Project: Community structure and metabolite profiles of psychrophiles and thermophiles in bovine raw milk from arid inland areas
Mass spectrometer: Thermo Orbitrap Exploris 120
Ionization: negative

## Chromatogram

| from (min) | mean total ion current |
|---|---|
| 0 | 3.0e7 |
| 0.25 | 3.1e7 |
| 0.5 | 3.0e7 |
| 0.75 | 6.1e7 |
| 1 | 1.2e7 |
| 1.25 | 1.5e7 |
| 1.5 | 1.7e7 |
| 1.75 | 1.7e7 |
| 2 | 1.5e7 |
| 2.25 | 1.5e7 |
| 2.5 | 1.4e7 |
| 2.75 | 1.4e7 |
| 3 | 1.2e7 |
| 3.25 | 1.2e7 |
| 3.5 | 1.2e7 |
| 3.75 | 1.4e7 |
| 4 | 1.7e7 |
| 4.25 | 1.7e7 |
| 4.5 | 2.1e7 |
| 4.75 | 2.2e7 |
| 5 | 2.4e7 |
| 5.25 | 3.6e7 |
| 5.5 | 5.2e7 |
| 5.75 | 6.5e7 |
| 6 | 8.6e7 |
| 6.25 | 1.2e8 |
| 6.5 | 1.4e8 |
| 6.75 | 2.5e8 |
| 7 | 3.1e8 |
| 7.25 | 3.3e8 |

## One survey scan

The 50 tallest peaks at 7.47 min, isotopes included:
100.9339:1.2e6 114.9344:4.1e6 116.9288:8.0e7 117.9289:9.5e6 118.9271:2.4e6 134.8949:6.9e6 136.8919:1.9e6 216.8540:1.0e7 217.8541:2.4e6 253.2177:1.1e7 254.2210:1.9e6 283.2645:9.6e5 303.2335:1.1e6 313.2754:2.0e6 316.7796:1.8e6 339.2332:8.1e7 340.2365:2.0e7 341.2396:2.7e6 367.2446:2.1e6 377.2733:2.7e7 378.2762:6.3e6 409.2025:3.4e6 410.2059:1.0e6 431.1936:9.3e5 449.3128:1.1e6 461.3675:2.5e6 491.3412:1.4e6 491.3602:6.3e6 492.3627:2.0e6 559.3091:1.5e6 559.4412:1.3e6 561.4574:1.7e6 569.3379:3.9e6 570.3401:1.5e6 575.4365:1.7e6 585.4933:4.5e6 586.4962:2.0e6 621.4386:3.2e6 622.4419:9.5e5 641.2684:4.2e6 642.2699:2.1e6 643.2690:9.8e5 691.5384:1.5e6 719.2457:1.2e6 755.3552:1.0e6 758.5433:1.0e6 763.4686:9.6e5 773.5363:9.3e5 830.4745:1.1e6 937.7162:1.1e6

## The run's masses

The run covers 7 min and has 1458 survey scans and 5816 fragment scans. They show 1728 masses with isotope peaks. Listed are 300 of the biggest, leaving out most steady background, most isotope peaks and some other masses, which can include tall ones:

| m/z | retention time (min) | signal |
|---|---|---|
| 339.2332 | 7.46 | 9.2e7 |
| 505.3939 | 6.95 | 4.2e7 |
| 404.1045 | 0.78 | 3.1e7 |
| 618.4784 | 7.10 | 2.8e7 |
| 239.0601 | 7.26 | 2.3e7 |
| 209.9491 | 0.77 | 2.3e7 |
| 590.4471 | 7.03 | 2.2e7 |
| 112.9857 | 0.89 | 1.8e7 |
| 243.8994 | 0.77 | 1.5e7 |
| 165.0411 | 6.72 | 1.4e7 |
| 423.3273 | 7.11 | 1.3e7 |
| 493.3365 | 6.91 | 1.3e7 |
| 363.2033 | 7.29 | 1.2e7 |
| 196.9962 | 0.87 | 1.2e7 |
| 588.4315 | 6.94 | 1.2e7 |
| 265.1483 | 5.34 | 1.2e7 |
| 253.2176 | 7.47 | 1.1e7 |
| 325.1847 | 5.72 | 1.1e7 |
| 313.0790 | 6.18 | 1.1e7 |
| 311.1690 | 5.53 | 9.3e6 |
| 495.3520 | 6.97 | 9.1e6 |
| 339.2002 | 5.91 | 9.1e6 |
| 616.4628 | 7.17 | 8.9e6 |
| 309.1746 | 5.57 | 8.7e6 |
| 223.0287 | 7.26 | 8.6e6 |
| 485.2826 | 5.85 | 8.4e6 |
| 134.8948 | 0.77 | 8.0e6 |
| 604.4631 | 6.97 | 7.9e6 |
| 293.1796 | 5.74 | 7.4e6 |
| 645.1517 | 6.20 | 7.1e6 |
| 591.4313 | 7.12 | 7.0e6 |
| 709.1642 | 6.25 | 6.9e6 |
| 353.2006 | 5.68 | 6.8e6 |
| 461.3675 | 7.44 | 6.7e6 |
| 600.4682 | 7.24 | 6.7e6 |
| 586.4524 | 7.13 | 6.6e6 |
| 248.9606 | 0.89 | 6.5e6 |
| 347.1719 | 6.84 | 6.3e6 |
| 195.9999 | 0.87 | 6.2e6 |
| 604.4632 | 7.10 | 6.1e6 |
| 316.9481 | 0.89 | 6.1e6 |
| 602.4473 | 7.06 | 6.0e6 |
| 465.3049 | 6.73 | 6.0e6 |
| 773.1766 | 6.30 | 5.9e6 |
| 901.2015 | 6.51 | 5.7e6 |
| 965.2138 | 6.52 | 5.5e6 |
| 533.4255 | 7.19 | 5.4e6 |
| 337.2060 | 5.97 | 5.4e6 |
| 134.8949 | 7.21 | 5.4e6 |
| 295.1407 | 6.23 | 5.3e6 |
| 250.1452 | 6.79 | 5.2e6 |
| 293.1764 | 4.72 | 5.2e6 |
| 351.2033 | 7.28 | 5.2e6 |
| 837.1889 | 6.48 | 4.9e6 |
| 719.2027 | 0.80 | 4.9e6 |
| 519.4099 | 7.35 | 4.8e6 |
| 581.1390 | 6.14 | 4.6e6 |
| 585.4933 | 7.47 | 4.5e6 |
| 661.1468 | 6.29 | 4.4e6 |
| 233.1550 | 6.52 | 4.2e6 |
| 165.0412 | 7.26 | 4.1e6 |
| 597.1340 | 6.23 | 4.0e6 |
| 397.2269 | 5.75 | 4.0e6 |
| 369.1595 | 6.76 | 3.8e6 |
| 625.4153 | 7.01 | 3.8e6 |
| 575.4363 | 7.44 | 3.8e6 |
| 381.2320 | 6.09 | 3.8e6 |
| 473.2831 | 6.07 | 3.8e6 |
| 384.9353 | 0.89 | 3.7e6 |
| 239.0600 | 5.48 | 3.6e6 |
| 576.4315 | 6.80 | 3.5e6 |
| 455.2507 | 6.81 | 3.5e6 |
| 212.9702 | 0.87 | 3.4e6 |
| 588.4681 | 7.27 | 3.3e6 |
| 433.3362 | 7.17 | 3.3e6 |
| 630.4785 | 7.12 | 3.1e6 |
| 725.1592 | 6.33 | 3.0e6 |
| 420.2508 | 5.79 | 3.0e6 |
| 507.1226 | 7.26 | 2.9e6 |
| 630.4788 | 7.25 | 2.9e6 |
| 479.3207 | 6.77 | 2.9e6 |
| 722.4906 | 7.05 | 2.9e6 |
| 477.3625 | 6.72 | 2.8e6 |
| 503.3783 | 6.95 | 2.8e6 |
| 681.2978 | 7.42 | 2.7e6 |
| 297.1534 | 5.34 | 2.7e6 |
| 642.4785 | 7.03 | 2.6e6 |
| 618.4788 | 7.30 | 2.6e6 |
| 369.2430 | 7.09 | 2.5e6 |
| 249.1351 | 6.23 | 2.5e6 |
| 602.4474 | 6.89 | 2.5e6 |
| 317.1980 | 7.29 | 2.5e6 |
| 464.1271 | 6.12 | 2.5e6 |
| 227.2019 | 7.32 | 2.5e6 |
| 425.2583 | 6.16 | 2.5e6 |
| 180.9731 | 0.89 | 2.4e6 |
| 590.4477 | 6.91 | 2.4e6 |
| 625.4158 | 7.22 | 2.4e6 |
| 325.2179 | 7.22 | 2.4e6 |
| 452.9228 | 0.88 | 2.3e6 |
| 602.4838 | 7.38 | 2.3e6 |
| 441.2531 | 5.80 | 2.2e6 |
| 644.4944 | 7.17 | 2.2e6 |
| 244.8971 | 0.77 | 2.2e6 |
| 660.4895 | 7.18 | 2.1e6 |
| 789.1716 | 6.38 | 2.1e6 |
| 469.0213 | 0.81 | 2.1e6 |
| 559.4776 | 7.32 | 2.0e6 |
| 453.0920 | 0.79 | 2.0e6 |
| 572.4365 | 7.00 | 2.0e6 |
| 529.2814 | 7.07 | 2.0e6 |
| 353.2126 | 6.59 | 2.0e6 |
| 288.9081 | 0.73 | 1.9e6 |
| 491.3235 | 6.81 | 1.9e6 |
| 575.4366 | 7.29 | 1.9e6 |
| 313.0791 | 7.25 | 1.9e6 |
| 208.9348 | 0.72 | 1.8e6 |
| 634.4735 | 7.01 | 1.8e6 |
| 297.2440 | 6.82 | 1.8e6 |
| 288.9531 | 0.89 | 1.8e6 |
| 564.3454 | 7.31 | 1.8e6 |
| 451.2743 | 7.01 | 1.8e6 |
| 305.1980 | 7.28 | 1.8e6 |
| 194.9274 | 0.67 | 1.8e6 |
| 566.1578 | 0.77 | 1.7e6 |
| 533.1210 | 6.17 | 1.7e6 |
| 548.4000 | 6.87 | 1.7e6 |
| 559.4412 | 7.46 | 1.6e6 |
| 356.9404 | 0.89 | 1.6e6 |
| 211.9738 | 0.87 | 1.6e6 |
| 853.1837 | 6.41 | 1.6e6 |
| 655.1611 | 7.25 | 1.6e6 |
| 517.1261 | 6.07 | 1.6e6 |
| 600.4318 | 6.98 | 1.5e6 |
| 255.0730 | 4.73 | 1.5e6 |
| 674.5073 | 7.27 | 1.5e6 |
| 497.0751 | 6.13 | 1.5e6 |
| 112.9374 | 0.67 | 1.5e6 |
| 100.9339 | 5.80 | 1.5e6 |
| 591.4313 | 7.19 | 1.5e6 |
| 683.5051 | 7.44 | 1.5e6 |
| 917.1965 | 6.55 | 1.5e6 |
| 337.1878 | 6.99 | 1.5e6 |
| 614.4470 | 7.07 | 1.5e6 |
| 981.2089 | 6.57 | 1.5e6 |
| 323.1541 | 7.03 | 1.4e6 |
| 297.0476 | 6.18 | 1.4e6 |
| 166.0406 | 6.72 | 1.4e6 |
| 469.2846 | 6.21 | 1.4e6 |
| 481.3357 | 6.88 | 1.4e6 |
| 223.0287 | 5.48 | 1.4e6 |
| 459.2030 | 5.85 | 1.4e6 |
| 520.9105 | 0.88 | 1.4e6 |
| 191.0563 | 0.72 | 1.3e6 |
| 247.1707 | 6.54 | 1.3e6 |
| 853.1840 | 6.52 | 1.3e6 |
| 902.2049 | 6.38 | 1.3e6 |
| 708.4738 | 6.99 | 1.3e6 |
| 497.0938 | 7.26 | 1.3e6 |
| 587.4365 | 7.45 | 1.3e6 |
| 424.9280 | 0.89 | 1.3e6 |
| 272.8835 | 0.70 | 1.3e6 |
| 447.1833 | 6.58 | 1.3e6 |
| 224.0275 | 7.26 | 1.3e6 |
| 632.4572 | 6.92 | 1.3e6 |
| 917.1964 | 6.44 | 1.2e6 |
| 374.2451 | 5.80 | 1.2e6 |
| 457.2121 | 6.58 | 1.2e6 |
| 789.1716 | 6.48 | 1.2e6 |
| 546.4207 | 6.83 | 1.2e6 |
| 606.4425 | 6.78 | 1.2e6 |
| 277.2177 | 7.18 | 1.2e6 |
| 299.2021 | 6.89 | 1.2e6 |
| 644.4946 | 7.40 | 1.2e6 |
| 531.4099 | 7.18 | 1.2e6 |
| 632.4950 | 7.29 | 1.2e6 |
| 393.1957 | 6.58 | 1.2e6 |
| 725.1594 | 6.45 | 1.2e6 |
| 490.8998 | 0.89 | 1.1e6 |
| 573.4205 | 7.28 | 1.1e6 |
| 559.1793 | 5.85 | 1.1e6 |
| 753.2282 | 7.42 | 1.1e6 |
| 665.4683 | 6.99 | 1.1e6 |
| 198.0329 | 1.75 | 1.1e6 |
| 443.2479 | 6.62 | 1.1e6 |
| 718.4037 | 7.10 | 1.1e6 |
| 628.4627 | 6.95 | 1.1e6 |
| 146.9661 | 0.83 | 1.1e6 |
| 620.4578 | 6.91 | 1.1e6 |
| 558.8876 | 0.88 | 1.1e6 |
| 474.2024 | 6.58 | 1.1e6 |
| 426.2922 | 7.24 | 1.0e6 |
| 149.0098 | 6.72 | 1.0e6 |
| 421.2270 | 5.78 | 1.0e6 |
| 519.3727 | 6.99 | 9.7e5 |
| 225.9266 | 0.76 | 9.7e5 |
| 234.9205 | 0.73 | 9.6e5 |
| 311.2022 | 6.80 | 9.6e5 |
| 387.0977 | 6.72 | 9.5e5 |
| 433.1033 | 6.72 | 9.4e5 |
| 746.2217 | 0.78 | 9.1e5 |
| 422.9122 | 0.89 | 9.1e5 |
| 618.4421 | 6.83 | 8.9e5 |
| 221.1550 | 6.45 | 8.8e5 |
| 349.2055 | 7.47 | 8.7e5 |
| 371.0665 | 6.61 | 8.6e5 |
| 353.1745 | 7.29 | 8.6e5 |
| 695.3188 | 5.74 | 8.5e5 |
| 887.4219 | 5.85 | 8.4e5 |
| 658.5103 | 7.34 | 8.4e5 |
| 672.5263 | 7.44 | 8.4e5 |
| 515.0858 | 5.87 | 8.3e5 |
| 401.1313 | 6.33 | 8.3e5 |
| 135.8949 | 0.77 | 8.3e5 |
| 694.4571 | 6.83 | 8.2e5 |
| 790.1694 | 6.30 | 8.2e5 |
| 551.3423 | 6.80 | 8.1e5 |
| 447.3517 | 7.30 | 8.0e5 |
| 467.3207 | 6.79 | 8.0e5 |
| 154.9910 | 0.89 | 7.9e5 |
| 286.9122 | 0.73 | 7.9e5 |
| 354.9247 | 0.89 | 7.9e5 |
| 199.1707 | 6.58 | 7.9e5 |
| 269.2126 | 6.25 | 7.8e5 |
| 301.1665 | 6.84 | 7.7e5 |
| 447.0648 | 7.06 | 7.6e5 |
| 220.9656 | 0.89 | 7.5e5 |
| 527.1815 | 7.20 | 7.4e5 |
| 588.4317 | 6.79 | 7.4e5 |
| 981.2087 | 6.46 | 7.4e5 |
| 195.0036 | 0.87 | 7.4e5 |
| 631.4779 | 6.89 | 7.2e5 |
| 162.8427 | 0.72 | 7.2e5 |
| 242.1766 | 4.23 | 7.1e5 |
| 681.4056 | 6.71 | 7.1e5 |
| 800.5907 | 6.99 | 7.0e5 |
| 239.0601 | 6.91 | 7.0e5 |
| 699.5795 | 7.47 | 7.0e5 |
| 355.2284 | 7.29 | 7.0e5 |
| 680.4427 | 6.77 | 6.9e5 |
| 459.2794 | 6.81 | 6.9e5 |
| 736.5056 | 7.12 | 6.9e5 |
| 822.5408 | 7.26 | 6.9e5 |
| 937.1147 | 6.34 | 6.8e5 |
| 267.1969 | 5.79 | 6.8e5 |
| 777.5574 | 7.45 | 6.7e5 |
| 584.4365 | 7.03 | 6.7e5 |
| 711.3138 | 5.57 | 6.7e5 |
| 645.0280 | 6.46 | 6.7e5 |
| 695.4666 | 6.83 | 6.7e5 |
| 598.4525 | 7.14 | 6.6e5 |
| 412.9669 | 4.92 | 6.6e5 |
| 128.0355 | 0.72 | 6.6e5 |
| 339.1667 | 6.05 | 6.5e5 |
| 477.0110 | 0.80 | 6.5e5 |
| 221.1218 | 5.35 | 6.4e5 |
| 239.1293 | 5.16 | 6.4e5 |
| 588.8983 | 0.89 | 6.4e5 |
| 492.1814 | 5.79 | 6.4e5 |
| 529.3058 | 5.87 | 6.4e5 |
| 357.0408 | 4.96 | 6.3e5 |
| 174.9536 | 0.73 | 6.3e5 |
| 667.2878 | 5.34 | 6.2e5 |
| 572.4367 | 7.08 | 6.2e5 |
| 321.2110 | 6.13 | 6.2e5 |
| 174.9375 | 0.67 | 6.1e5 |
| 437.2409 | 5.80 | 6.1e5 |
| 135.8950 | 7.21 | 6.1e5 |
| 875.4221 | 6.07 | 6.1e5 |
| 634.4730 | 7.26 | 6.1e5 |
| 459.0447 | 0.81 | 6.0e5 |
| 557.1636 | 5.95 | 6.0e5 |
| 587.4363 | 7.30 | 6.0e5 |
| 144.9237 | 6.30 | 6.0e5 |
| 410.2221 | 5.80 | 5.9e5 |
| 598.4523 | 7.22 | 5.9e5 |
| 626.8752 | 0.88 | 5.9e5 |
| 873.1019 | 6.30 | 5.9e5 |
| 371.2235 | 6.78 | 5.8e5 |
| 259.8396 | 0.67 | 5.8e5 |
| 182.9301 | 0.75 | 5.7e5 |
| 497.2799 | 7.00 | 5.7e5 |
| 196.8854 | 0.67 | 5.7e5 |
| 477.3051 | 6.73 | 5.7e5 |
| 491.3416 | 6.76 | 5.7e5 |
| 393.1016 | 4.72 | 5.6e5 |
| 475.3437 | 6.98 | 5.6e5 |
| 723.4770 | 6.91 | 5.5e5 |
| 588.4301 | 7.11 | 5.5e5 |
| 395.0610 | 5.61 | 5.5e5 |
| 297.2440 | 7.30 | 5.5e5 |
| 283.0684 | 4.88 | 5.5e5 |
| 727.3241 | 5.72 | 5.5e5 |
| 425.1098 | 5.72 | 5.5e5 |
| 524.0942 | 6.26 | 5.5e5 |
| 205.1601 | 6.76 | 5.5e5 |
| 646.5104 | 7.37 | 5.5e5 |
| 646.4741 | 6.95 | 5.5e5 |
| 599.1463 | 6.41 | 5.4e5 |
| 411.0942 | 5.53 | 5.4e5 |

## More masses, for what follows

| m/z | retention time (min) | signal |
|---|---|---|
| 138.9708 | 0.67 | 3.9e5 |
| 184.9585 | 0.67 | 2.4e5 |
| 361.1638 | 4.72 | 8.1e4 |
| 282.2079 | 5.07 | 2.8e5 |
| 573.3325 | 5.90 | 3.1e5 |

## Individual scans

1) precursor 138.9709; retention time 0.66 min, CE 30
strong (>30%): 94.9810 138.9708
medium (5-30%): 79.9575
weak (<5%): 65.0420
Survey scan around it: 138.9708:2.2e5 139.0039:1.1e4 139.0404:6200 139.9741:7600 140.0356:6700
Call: Tentatively Sulfoacetic acid, O=C(O)CS(=O)(=O)O (C2H4O5S, [M-H]-). Likely class: Organic sulfonic acids and derivatives.
Candidates for C2H4O5S [M-H]-, with the chance of each: Sulfoacetic acid, O=C(O)CS(=O)(=O)O: 60%; carboxy methanesulfonate, CS(=O)(=O)OC(=O)O: 5%; something else: 35%
Peak formulas, by exact mass: 138.9708 = precursor; 94.9810 = CH3O3S- (loss of CO2)

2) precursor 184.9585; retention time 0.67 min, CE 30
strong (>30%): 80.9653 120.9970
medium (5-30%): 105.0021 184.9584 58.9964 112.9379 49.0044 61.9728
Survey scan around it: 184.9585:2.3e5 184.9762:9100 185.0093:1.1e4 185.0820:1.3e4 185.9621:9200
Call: Tentatively 2-sulfosulfanylpropanoic acid, CC(SS(=O)(=O)O)C(=O)O (C3H6O5S2, [M-H]-). Likely class: Carboxylic acids and derivatives.
Candidates for C3H6O5S2 [M-H]-, with the chance of each: 2-sulfosulfanylpropanoic acid, CC(SS(=O)(=O)O)C(=O)O: 56%; something else: 44%
Peak formulas, by exact mass: 184.9584 = precursor; 120.9970 = C3H5O3S- (loss of O2S); 112.9379 = HO3S2- (loss of C3H4O2); 105.0021 = C3H5O2S- (loss of SO3); 80.9653 = HO3S-; 58.9964 = C2H3S-

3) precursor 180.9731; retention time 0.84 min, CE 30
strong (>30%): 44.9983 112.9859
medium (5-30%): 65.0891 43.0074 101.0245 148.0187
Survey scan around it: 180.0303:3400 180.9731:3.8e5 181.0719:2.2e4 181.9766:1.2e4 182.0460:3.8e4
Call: [M-H+HCOONa]- of C2HF3O2, probably Trifluoroacetic acid, O=C(O)C(F)(F)F. Likely class: Carboxylic acids and derivatives. Another ion of the same compound would help confirm this.
Peak formulas, by exact mass: 112.9859 = C2F3O2- (loss of CHNaO2); 44.9983 = CHO2-

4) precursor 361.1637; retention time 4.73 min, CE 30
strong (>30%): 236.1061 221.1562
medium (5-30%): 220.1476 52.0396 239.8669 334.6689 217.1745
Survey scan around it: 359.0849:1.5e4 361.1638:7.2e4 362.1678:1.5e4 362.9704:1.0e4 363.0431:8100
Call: Tentatively CC(C)(C)C1=CC(O)(CCC(=O)O)C=C(C(C)(C)C)C1=O (C17H26O4, [M-H+HCOONa]-). Another ion of the same compound would help confirm this.
Peak formulas, by exact mass: 236.1061 = C13H16O4-•; 221.1562 = C14H21O2-; 220.1476 = C14H20O2-•

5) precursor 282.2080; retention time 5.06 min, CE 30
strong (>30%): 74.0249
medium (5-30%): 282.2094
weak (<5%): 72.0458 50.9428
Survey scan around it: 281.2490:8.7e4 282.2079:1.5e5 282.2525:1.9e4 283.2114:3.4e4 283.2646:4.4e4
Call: A weak lead: FA 14:1 amide of glycine, C16H29NO3, [M-H]-.
Peak formulas, by exact mass: 282.2094 = precursor; 74.0249 = C2H4NO2-; 72.0458 = C3H6NO-

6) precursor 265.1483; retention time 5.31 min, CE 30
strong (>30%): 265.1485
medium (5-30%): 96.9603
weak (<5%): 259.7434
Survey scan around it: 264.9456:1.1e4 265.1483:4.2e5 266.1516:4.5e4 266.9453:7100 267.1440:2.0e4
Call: Ion C12H25O4S-, likely [M-H]- of C12H26O4S; structure open. A better scan would help confirm this.
Peak formulas, by exact mass: 265.1485 = precursor; 96.9603 = HO4S-

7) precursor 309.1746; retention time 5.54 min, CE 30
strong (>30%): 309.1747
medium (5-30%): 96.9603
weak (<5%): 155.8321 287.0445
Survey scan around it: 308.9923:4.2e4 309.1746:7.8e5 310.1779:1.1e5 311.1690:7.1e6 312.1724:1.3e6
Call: Likely C12-ae1s (tentative), CCCCCCCCCCCCOCCOS(=O)(=O)O or a close isomer (C14H30O5S, [M-H]-). A better scan would help confirm this.
Peak formulas, by exact mass: 309.1747 = precursor; 96.9603 = HO4S-

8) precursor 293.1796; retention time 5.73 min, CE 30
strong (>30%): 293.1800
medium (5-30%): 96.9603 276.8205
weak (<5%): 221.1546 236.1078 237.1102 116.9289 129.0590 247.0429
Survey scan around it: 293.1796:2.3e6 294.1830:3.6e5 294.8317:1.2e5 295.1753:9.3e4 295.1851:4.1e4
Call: Tentatively Myristyl sulfate, CCCCCCCCCCCCCCOS(=O)(=O)O or a related isomer (C14H30O4S, [M-H]-). Likely class: Organic sulfuric acids and derivatives. A better scan would help confirm this.
Peak formulas, by exact mass: 293.1800 = precursor; 221.1546 = C14H21O2-; 96.9603 = HO4S-

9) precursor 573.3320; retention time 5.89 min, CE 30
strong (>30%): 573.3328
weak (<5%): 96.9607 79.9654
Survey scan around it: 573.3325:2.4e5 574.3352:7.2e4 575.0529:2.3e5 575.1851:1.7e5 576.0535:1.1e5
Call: Likely CCCCCCCCCCCCOCCOCCOCCOCCOCCOCCOCCOS(=O)(=O)O or a close isomer (C26H54O11S, [M-H]-). A better scan would help confirm this.
Peak formulas, by exact mass: 573.3328 = precursor; 96.9607 = HO4S-

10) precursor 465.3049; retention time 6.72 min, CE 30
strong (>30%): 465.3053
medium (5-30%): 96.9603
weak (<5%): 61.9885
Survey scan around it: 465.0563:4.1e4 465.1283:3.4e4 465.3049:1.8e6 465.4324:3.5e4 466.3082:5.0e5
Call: Likely cholesterol sulfate, CC(C)CCCC(C)C1CCC2C3CC=C4CC(OS(=O)(=O)O)CCC4(C)C3CCC12C or a close isomer (C27H46O4S, [M-H]-). Likely class: Steroids and steroid derivatives.
Candidates for C27H46O4S [M-H]-, with the chance of each: cholesterol sulfate, CC(C)CCCC(C)C1CCC2C3CC=C4CC(OS(=O)(=O)O)CCC4(C)C3CCC12C: 49%; CC(CCC(C)(C)C)C1CCC2C3CC=C4CC(OS(=O)(=O)O)CCC4(C)C3CCC12C: 5%; CCC(C)CCC(C)C1CCC2C3CC=C4CC(OS(=O)(=O)O)CCC4(C)C3CCC12C (in silico): 3%; something else: 43%
Peak formulas, by exact mass: 465.3053 = precursor; 96.9603 = HO4S-

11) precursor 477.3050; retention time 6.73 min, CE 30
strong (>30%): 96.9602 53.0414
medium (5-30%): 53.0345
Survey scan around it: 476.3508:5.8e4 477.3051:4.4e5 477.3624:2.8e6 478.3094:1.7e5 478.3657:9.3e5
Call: Likely CC(C)C(C)C=CC(C)C1CCC2C3CC=C4CC(OS(=O)(=O)O)CCC4(C)C3CCC12C or a close isomer (C28H46O4S, [M-H]-). Likely class: Steroids and steroid derivatives. A better scan would help confirm this. The spectrum may be mixed.
Peak formulas, by exact mass: 96.9602 = HO4S-

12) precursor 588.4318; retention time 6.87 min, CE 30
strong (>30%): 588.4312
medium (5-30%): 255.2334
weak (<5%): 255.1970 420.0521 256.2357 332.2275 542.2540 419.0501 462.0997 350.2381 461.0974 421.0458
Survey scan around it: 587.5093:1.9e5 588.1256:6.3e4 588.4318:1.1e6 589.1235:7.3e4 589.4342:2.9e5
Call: Ion C32H62NO6S-, likely [M-H]- of C32H63NO6S; structure open. Likely class: Fatty Acyls.
Peak formulas, by exact mass: 588.4312 = precursor; 350.2381 = C17H36NO4S-; 332.2275 = C17H34NO3S-; 255.2334 = C16H31O2-; 255.1970 = C15H27O3-

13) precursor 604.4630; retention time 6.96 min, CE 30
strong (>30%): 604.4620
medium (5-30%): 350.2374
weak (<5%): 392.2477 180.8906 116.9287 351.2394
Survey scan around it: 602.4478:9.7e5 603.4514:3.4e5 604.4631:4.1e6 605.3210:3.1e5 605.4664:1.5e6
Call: Ion C33H66NO6S-, likely [M-H]- of C33H67NO6S; structure open. Likely class: Fatty Acyls.
Peak formulas, by exact mass: 604.4620 = precursor; 392.2477 = C19H38NO5S-; 350.2374 = C17H36NO4S-

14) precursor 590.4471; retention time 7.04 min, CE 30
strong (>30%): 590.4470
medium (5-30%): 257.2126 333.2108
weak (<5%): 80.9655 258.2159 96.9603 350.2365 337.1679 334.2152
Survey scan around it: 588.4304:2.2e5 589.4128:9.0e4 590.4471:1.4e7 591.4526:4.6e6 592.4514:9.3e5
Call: Ion C32H64NO6S-, likely [M-H]- of C32H65NO6S; structure open. Likely class: Fatty Acyls.
Candidates for C32H65NO6S [M-H]-, with the chance of each: CC(C)CCCCCCCCCCCC(O)C(CS(=O)(=O)O)NC(=O)C(O)CCCCCCCCCCC(C)C: 46%; CCCCCCCCCCCCCCC(O)C(CS(=O)(=O)O)NC(=O)C(O)CCCCCCCCCCCCC: 22%; something else: 32%
Peak formulas, by exact mass: 590.4470 = precursor; 350.2365 = C17H36NO4S-; 333.2108 = C17H33O4S-; 257.2126 = C15H29O3-; 96.9603 = HO4S-; 80.9655 = HO3S-

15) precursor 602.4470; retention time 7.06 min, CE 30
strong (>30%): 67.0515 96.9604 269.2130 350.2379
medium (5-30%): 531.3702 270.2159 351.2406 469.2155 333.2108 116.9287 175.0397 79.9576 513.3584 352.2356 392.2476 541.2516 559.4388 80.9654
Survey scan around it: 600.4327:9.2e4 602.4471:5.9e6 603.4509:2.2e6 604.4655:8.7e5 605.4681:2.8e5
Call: Ion C33H64NO6S-, likely [M-H]- of C33H65NO6S; structure open. Likely class: Fatty Acyls.
Peak formulas, by exact mass: 392.2476 = C19H38NO5S-; 350.2379 = C17H36NO4S-; 333.2108 = C17H33O4S-; 269.2130 = C16H29O3-; 175.0397 = C10H7O3-; 96.9604 = HO4S-; 80.9654 = HO3S-

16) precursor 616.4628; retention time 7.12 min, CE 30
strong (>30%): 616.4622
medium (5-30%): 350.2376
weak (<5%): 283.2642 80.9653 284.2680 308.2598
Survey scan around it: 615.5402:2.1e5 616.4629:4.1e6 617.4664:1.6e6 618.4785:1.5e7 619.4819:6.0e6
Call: Ion C34H66NO6S-, likely [M-H]- of C34H67NO6S; structure open. Likely class: Fatty Acyls.
Candidates for C34H67NO6S [M-H]-, with the chance of each: CC(C)CCCCCCCC=CCCC(O)CC(=O)NC(CS(=O)(=O)O)C(O)CCCCCCCCCCCC(C)C: 6%; CCCCCCCCCC=CCCCCC(O)C(=O)NC(CS(=O)(=O)O)C(O)CCCCCCCCCCCCCC (in silico): 4%; something else: 90%
Peak formulas, by exact mass: 616.4622 = precursor; 350.2376 = C17H36NO4S-; 308.2598 = C19H34NO2-; 283.2642 = C18H35O2-; 80.9653 = HO3S-

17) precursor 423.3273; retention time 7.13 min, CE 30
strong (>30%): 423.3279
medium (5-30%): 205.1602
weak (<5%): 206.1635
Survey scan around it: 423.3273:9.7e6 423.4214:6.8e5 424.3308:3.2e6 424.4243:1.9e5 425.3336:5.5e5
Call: Ion C29H43O2-, likely [M-H]- of C29H44O2; structure open. Likely class: Benzene and substituted derivatives.
Candidates for C29H44O2 [M-H]-, with the chance of each: CC(C)(C)c1cc(Cc2cc(C(C)(C)C)cc(C(C)(C)C)c2O)c(O)c(C(C)(C)C)c1: 21%; Antioxidant 702, CC(C)(C)c1cc(Cc2cc(C(C)(C)C)c(O)c(C(C)(C)C)c2)cc(C(C)(C)C)c1O: 8%; CC(C)(C)CC(C)(C)c1ccc(O)c(Cc2cc(C(C)(C)CC(C)(C)C)ccc2O)c1: 8%; CC(C)(C)c1cc(O)c(Cc2c(O)cc(C(C)(C)C)cc2C(C)(C)C)c(C(C)(C)C)c1: 4%; something else: 59%
Peak formulas, by exact mass: 423.3279 = precursor; 205.1602 = C14H21O-

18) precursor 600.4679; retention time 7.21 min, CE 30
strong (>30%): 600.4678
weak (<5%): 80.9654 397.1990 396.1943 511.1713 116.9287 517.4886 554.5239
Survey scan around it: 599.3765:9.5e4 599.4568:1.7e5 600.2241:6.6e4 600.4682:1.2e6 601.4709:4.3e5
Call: Ion C34H66NO5S-, likely [M-H]- of C34H67NO5S; structure open.

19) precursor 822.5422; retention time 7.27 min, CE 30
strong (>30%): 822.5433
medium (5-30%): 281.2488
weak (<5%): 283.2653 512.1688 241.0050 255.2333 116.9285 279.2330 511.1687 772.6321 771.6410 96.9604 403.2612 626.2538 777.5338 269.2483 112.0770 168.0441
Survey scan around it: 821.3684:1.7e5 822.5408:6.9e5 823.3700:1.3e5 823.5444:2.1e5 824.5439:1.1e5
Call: Likely the lipid SHexCer 36:1;O3 (C42H81NO12S, [M-H]-).
Peak formulas, by exact mass: 822.5433 = precursor; 283.2653 = C18H35O2-; 281.2488 = C18H33O2-; 279.2330 = C18H31O2-; 269.2483 = C17H33O2-; 255.2333 = C16H31O2-; 241.0050 = C9H7NO5S-•; 112.0770 = C6H10NO-; 96.9604 = HO4S-

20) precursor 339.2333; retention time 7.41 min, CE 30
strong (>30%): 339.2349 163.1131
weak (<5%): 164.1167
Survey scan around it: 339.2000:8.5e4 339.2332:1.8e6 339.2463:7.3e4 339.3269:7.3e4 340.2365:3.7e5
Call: [M-H]- of C23H32O2, probably 2,2`-Methylenebis(6-tert-butyl-p-cresol), Cc1cc(Cc2cc(C)cc(C(C)(C)C)c2O)c(O)c(C(C)(C)C)c1. Likely class: Benzene and substituted derivatives.
Candidates for C23H32O2 [M-H]-, with the chance of each: 2,2`-Methylenebis(6-tert-butyl-p-cresol), Cc1cc(Cc2cc(C)cc(C(C)(C)C)c2O)c(O)c(C(C)(C)C)c1: 88%; something else: 12%
Peak formulas, by exact mass: 339.2349 = precursor; 163.1131 = C11H15O- from *c1cc(C)cc(C(C)(C)C)c1O

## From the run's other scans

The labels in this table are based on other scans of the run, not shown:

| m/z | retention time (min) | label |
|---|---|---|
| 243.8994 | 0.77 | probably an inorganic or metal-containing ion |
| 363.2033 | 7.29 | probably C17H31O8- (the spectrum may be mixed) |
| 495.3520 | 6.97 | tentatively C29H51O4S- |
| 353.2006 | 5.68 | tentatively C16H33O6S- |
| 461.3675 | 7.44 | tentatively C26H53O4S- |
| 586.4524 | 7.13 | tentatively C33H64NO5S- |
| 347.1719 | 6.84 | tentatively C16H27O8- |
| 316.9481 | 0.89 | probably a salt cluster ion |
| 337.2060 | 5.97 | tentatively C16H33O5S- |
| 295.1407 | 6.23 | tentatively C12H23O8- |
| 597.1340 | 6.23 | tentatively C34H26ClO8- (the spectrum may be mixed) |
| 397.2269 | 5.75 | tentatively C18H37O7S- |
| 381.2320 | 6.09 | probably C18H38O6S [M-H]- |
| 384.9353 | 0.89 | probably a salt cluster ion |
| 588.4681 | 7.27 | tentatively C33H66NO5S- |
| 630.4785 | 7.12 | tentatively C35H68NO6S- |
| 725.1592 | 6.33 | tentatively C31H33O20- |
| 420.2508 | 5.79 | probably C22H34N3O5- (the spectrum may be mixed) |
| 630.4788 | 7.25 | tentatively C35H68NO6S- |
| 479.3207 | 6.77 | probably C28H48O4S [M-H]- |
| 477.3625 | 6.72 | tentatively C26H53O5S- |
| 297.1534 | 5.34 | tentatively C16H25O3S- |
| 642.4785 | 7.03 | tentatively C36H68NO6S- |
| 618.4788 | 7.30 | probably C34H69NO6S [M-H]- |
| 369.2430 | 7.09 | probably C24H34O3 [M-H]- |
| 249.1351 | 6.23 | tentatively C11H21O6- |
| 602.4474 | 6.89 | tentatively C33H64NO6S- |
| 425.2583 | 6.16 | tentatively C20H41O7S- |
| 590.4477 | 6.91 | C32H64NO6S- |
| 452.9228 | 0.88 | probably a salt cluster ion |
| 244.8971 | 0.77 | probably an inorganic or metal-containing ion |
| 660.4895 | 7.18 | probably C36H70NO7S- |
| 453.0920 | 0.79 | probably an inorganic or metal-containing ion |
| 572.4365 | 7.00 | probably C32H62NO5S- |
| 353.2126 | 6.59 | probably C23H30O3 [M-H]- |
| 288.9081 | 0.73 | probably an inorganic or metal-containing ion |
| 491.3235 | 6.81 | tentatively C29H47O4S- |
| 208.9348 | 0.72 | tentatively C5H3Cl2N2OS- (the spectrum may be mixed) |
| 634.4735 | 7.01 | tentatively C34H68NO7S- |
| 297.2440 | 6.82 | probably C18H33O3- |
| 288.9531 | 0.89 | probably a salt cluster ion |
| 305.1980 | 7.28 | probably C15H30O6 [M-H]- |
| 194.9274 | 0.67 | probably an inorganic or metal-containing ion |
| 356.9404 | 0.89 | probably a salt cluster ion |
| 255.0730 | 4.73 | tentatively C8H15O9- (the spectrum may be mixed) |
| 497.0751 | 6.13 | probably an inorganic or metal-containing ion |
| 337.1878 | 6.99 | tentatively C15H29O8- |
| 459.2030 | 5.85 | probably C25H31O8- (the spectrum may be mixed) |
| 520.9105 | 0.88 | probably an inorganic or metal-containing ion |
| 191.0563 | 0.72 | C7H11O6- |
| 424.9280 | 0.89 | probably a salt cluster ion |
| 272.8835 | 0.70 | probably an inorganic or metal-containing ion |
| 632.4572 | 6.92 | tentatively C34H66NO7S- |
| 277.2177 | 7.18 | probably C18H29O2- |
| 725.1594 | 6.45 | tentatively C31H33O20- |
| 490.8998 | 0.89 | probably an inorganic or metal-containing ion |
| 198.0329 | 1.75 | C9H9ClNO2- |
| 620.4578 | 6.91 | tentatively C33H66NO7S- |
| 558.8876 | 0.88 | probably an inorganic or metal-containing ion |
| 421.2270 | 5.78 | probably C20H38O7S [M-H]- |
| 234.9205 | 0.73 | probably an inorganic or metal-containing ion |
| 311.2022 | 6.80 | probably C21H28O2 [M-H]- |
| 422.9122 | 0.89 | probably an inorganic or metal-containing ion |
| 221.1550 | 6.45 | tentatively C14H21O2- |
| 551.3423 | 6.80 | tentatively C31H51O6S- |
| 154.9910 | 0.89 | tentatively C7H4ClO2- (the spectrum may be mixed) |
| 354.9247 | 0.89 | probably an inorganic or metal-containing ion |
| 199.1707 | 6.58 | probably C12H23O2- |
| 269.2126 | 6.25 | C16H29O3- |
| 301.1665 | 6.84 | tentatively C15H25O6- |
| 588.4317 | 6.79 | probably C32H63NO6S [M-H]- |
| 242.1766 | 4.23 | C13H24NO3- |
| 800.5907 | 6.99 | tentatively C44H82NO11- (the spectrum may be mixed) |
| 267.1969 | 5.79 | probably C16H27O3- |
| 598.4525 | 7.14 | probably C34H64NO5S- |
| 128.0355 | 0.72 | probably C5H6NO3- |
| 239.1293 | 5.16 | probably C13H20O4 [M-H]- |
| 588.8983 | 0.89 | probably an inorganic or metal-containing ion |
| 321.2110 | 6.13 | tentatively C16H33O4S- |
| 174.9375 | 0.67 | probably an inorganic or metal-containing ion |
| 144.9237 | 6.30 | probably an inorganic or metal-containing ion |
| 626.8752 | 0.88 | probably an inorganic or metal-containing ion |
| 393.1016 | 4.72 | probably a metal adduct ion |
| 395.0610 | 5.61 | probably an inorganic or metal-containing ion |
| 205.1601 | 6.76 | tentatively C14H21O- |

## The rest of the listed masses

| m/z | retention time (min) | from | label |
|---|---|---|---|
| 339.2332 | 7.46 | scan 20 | likely 2,2`-Methylenebis(6-tert-butyl-p-cresol), C23H32O2 [M-H]-, usually a lab contaminant |
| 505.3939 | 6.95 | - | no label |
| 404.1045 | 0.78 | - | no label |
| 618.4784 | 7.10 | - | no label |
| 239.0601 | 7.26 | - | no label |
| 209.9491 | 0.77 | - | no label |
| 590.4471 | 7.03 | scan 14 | probably C32H65NO6S [M-H]- |
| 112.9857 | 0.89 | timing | probably [M-H]- of the molecule that gives 180.9731 (likely Trifluoroacetic acid), usually a lab contaminant |
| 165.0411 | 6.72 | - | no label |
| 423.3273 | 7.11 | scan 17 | probably C29H44O2 [M-H]- |
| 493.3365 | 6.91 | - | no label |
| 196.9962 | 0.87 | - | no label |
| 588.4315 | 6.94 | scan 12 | probably C32H63NO6S [M-H]- |
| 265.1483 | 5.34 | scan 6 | probably C12H26O4S [M-H]- |
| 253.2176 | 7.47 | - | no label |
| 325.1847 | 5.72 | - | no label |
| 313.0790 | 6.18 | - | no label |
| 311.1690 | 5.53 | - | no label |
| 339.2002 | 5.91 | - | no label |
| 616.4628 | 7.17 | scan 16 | probably C34H67NO6S [M-H]- |
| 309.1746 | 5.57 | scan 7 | likely C12-ae1s (tentative) or an isomer, C14H30O5S [M-H]-, usually a lab contaminant |
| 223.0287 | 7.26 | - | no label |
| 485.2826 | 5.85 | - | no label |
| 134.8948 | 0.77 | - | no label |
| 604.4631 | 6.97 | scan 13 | probably C33H67NO6S [M-H]- |
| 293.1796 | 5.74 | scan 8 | tentatively Myristyl sulfate or an isomer, C14H30O4S [M-H]-, usually a lab contaminant |
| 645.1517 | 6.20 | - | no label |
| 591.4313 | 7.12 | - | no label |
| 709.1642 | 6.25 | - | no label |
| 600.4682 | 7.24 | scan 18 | probably C34H67NO5S [M-H]- |
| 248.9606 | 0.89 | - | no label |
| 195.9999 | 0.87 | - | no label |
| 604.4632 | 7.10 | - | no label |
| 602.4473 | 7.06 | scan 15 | probably C33H65NO6S [M-H]- |
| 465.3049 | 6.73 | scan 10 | likely cholesterol sulfate or an isomer, C27H46O4S [M-H]- |
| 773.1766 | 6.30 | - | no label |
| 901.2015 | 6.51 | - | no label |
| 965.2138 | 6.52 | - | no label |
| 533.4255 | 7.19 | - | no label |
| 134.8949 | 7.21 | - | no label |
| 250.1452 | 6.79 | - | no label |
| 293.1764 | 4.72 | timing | probably [M-H]- of the molecule that gives 361.1638 (tentatively CC(C)(C)C1=CC(O)(CCC(=O)O)C=C(C(C)(C)C)C1=O), usually a lab contaminant |
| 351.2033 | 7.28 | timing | probably [M+HCOO]- of the molecule that gives 305.1980 (C15H30O6) |
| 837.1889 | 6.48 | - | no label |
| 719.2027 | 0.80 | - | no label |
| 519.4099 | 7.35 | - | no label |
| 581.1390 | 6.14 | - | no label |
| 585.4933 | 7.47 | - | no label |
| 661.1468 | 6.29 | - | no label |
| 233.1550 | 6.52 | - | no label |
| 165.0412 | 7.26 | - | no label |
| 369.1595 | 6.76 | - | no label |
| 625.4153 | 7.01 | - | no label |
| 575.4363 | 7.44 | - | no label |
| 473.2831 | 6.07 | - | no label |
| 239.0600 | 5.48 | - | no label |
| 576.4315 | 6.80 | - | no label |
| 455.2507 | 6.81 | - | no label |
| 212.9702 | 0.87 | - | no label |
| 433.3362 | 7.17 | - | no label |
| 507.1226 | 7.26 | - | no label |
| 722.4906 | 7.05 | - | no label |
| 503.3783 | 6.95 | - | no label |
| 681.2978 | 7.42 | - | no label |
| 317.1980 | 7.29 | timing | probably [M-H]- of the molecule that gives 363.2033 (C16H30O6) |
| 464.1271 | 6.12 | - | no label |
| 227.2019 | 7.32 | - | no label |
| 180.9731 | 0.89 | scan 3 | likely Trifluoroacetic acid, C2HF3O2 [M-H+HCOONa]-, usually a lab contaminant |
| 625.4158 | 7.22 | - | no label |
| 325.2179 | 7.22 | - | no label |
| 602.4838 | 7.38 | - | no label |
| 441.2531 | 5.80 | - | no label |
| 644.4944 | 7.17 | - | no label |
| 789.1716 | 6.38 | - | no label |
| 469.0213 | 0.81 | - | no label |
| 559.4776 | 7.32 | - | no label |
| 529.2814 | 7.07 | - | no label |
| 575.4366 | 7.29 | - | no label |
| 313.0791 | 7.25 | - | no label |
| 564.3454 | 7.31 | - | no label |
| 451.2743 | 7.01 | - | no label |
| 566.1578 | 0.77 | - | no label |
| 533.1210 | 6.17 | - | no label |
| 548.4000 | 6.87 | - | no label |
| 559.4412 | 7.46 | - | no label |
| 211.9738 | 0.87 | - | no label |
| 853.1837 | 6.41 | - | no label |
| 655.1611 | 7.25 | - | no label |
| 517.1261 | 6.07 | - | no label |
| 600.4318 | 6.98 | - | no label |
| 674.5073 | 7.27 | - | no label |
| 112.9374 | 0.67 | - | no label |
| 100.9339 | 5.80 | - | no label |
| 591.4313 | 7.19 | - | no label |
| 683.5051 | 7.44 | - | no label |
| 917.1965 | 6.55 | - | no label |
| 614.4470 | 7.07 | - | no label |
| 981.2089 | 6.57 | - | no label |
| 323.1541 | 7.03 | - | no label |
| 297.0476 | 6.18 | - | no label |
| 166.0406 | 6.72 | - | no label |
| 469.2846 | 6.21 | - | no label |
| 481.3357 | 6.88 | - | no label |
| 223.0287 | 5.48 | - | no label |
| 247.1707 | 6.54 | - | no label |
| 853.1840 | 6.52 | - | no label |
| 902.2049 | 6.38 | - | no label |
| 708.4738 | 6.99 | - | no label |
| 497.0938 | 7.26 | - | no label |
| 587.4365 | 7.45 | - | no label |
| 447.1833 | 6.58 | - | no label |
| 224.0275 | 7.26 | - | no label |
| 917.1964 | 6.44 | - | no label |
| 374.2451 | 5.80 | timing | probably [M-H]- of the molecule that gives 420.2508 (C21H33N3O3) |
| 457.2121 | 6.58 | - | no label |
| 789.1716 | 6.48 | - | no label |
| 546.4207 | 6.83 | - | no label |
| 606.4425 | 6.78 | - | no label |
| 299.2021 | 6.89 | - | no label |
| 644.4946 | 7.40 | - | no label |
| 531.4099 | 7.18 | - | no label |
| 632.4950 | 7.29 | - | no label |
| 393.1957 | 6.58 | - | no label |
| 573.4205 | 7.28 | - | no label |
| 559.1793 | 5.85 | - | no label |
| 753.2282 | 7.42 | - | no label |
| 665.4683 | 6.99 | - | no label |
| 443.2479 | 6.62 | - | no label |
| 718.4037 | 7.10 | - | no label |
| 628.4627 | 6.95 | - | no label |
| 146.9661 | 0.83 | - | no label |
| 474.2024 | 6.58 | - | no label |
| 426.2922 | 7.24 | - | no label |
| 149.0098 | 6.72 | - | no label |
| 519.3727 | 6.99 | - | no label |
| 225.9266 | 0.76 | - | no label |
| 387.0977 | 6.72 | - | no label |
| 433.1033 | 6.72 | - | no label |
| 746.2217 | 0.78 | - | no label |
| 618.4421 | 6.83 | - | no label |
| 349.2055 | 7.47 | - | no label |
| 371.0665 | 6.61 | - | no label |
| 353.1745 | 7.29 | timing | probably [M+Cl]- of the molecule that gives 363.2033 (C16H30O6) |
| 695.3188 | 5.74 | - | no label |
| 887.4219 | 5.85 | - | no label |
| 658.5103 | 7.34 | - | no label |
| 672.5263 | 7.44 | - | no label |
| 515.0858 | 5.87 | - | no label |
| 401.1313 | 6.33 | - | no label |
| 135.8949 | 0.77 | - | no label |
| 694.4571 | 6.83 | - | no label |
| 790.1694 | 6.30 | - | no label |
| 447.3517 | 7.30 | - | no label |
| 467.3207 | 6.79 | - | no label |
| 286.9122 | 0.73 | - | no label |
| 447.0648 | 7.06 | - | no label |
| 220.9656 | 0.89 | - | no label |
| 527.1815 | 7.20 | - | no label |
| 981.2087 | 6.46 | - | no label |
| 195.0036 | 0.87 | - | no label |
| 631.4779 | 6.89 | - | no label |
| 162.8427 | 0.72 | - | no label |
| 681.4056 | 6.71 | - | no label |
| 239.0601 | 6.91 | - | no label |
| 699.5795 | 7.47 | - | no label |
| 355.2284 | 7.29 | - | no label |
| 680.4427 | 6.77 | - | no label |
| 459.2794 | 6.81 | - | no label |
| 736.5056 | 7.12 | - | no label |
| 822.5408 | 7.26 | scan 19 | likely SHexCer 36:1;O3, C42H81NO12S [M-H]- |
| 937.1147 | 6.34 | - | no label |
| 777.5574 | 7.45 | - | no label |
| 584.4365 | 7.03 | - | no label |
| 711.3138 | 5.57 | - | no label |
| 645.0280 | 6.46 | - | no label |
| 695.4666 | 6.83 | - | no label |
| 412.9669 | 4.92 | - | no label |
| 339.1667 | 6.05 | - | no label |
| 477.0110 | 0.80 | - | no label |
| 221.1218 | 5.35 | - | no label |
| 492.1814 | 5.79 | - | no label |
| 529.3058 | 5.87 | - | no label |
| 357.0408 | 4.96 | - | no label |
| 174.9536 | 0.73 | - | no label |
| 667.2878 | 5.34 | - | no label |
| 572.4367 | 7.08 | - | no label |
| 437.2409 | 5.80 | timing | probably [M+NO3]- of the molecule that gives 420.2508 (C21H33N3O3) |
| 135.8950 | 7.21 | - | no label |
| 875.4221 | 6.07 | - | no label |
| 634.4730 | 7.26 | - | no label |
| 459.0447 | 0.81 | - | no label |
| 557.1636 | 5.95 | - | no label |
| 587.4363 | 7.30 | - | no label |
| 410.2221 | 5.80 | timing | probably [M+Cl]- of the molecule that gives 420.2508 (C21H33N3O3) |
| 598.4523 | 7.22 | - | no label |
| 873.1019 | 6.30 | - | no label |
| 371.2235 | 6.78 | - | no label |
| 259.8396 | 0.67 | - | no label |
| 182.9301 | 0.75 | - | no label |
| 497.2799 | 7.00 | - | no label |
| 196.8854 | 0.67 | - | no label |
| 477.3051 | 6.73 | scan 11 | likely CC(C)C(C)C=CC(C)C1CCC2C3CC=C4CC(OS(=O)(=O)O)CCC4(C)C3CCC12C or an isomer, C28H46O4S [M-H]- (the spectrum may be mixed) |
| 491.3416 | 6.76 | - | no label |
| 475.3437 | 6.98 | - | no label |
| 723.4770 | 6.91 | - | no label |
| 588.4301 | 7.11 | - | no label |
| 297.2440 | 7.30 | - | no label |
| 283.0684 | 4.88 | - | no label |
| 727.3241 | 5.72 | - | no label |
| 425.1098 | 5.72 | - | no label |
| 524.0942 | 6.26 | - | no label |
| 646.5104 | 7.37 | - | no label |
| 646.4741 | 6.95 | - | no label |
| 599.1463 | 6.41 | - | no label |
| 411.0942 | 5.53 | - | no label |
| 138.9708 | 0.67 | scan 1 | tentatively Sulfoacetic acid, C2H4O5S [M-H]- |
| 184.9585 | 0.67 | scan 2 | tentatively 2-sulfosulfanylpropanoic acid, C3H6O5S2 [M-H]- |
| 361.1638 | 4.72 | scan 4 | tentatively CC(C)(C)C1=CC(O)(CCC(=O)O)C=C(C(C)(C)C)C1=O, C17H26O4 [M-H+HCOONa]-, usually a lab contaminant |
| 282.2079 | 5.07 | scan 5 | tentatively FA 14:1 amide of glycine, C16H29NO3 [M-H]- |
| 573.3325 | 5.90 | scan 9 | likely CCCCCCCCCCCCOCCOCCOCCOCCOCCOCCOCCOS(=O)(=O)O or an isomer, C26H54O11S [M-H]-, usually a lab contaminant |

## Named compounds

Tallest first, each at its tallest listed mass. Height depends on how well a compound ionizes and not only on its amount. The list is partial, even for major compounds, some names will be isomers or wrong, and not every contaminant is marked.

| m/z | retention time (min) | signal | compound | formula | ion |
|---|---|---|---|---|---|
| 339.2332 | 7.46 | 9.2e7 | likely 2,2`-Methylenebis(6-tert-butyl-p-cresol), usually a lab contaminant | C23H32O2 | [M-H]- |
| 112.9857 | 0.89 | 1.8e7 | likely Trifluoroacetic acid, usually a lab contaminant | C2HF3O2 | probably [M-H]- |
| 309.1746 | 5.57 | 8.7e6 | likely C12-ae1s (tentative) or an isomer, usually a lab contaminant | C14H30O5S | [M-H]- |
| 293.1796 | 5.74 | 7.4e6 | tentatively Myristyl sulfate or an isomer, usually a lab contaminant | C14H30O4S | [M-H]- |
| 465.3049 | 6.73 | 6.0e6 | likely cholesterol sulfate or an isomer | C27H46O4S | [M-H]- |
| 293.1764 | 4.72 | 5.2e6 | tentatively CC(C)(C)C1=CC(O)(CCC(=O)O)C=C(C(C)(C)C)C1=O, usually a lab contaminant | C17H26O4 | probably [M-H]- |
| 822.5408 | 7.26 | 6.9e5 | likely SHexCer 36:1;O3 | C42H81NO12S | [M-H]- |
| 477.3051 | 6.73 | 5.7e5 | likely CC(C)C(C)C=CC(C)C1CCC2C3CC=C4CC(OS(=O)(=O)O)CCC4(C)C3CCC12C or an isomer (the spectrum may be mixed) | C28H46O4S | [M-H]- |
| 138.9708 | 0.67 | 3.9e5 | tentatively Sulfoacetic acid | C2H4O5S | [M-H]- |
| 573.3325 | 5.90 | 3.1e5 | likely CCCCCCCCCCCCOCCOCCOCCOCCOCCOCCOCCOS(=O)(=O)O or an isomer, usually a lab contaminant | C26H54O11S | [M-H]- |
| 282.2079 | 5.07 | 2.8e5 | tentatively FA 14:1 amide of glycine | C16H29NO3 | [M-H]- |
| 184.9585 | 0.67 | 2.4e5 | tentatively 2-sulfosulfanylpropanoic acid | C3H6O5S2 | [M-H]- |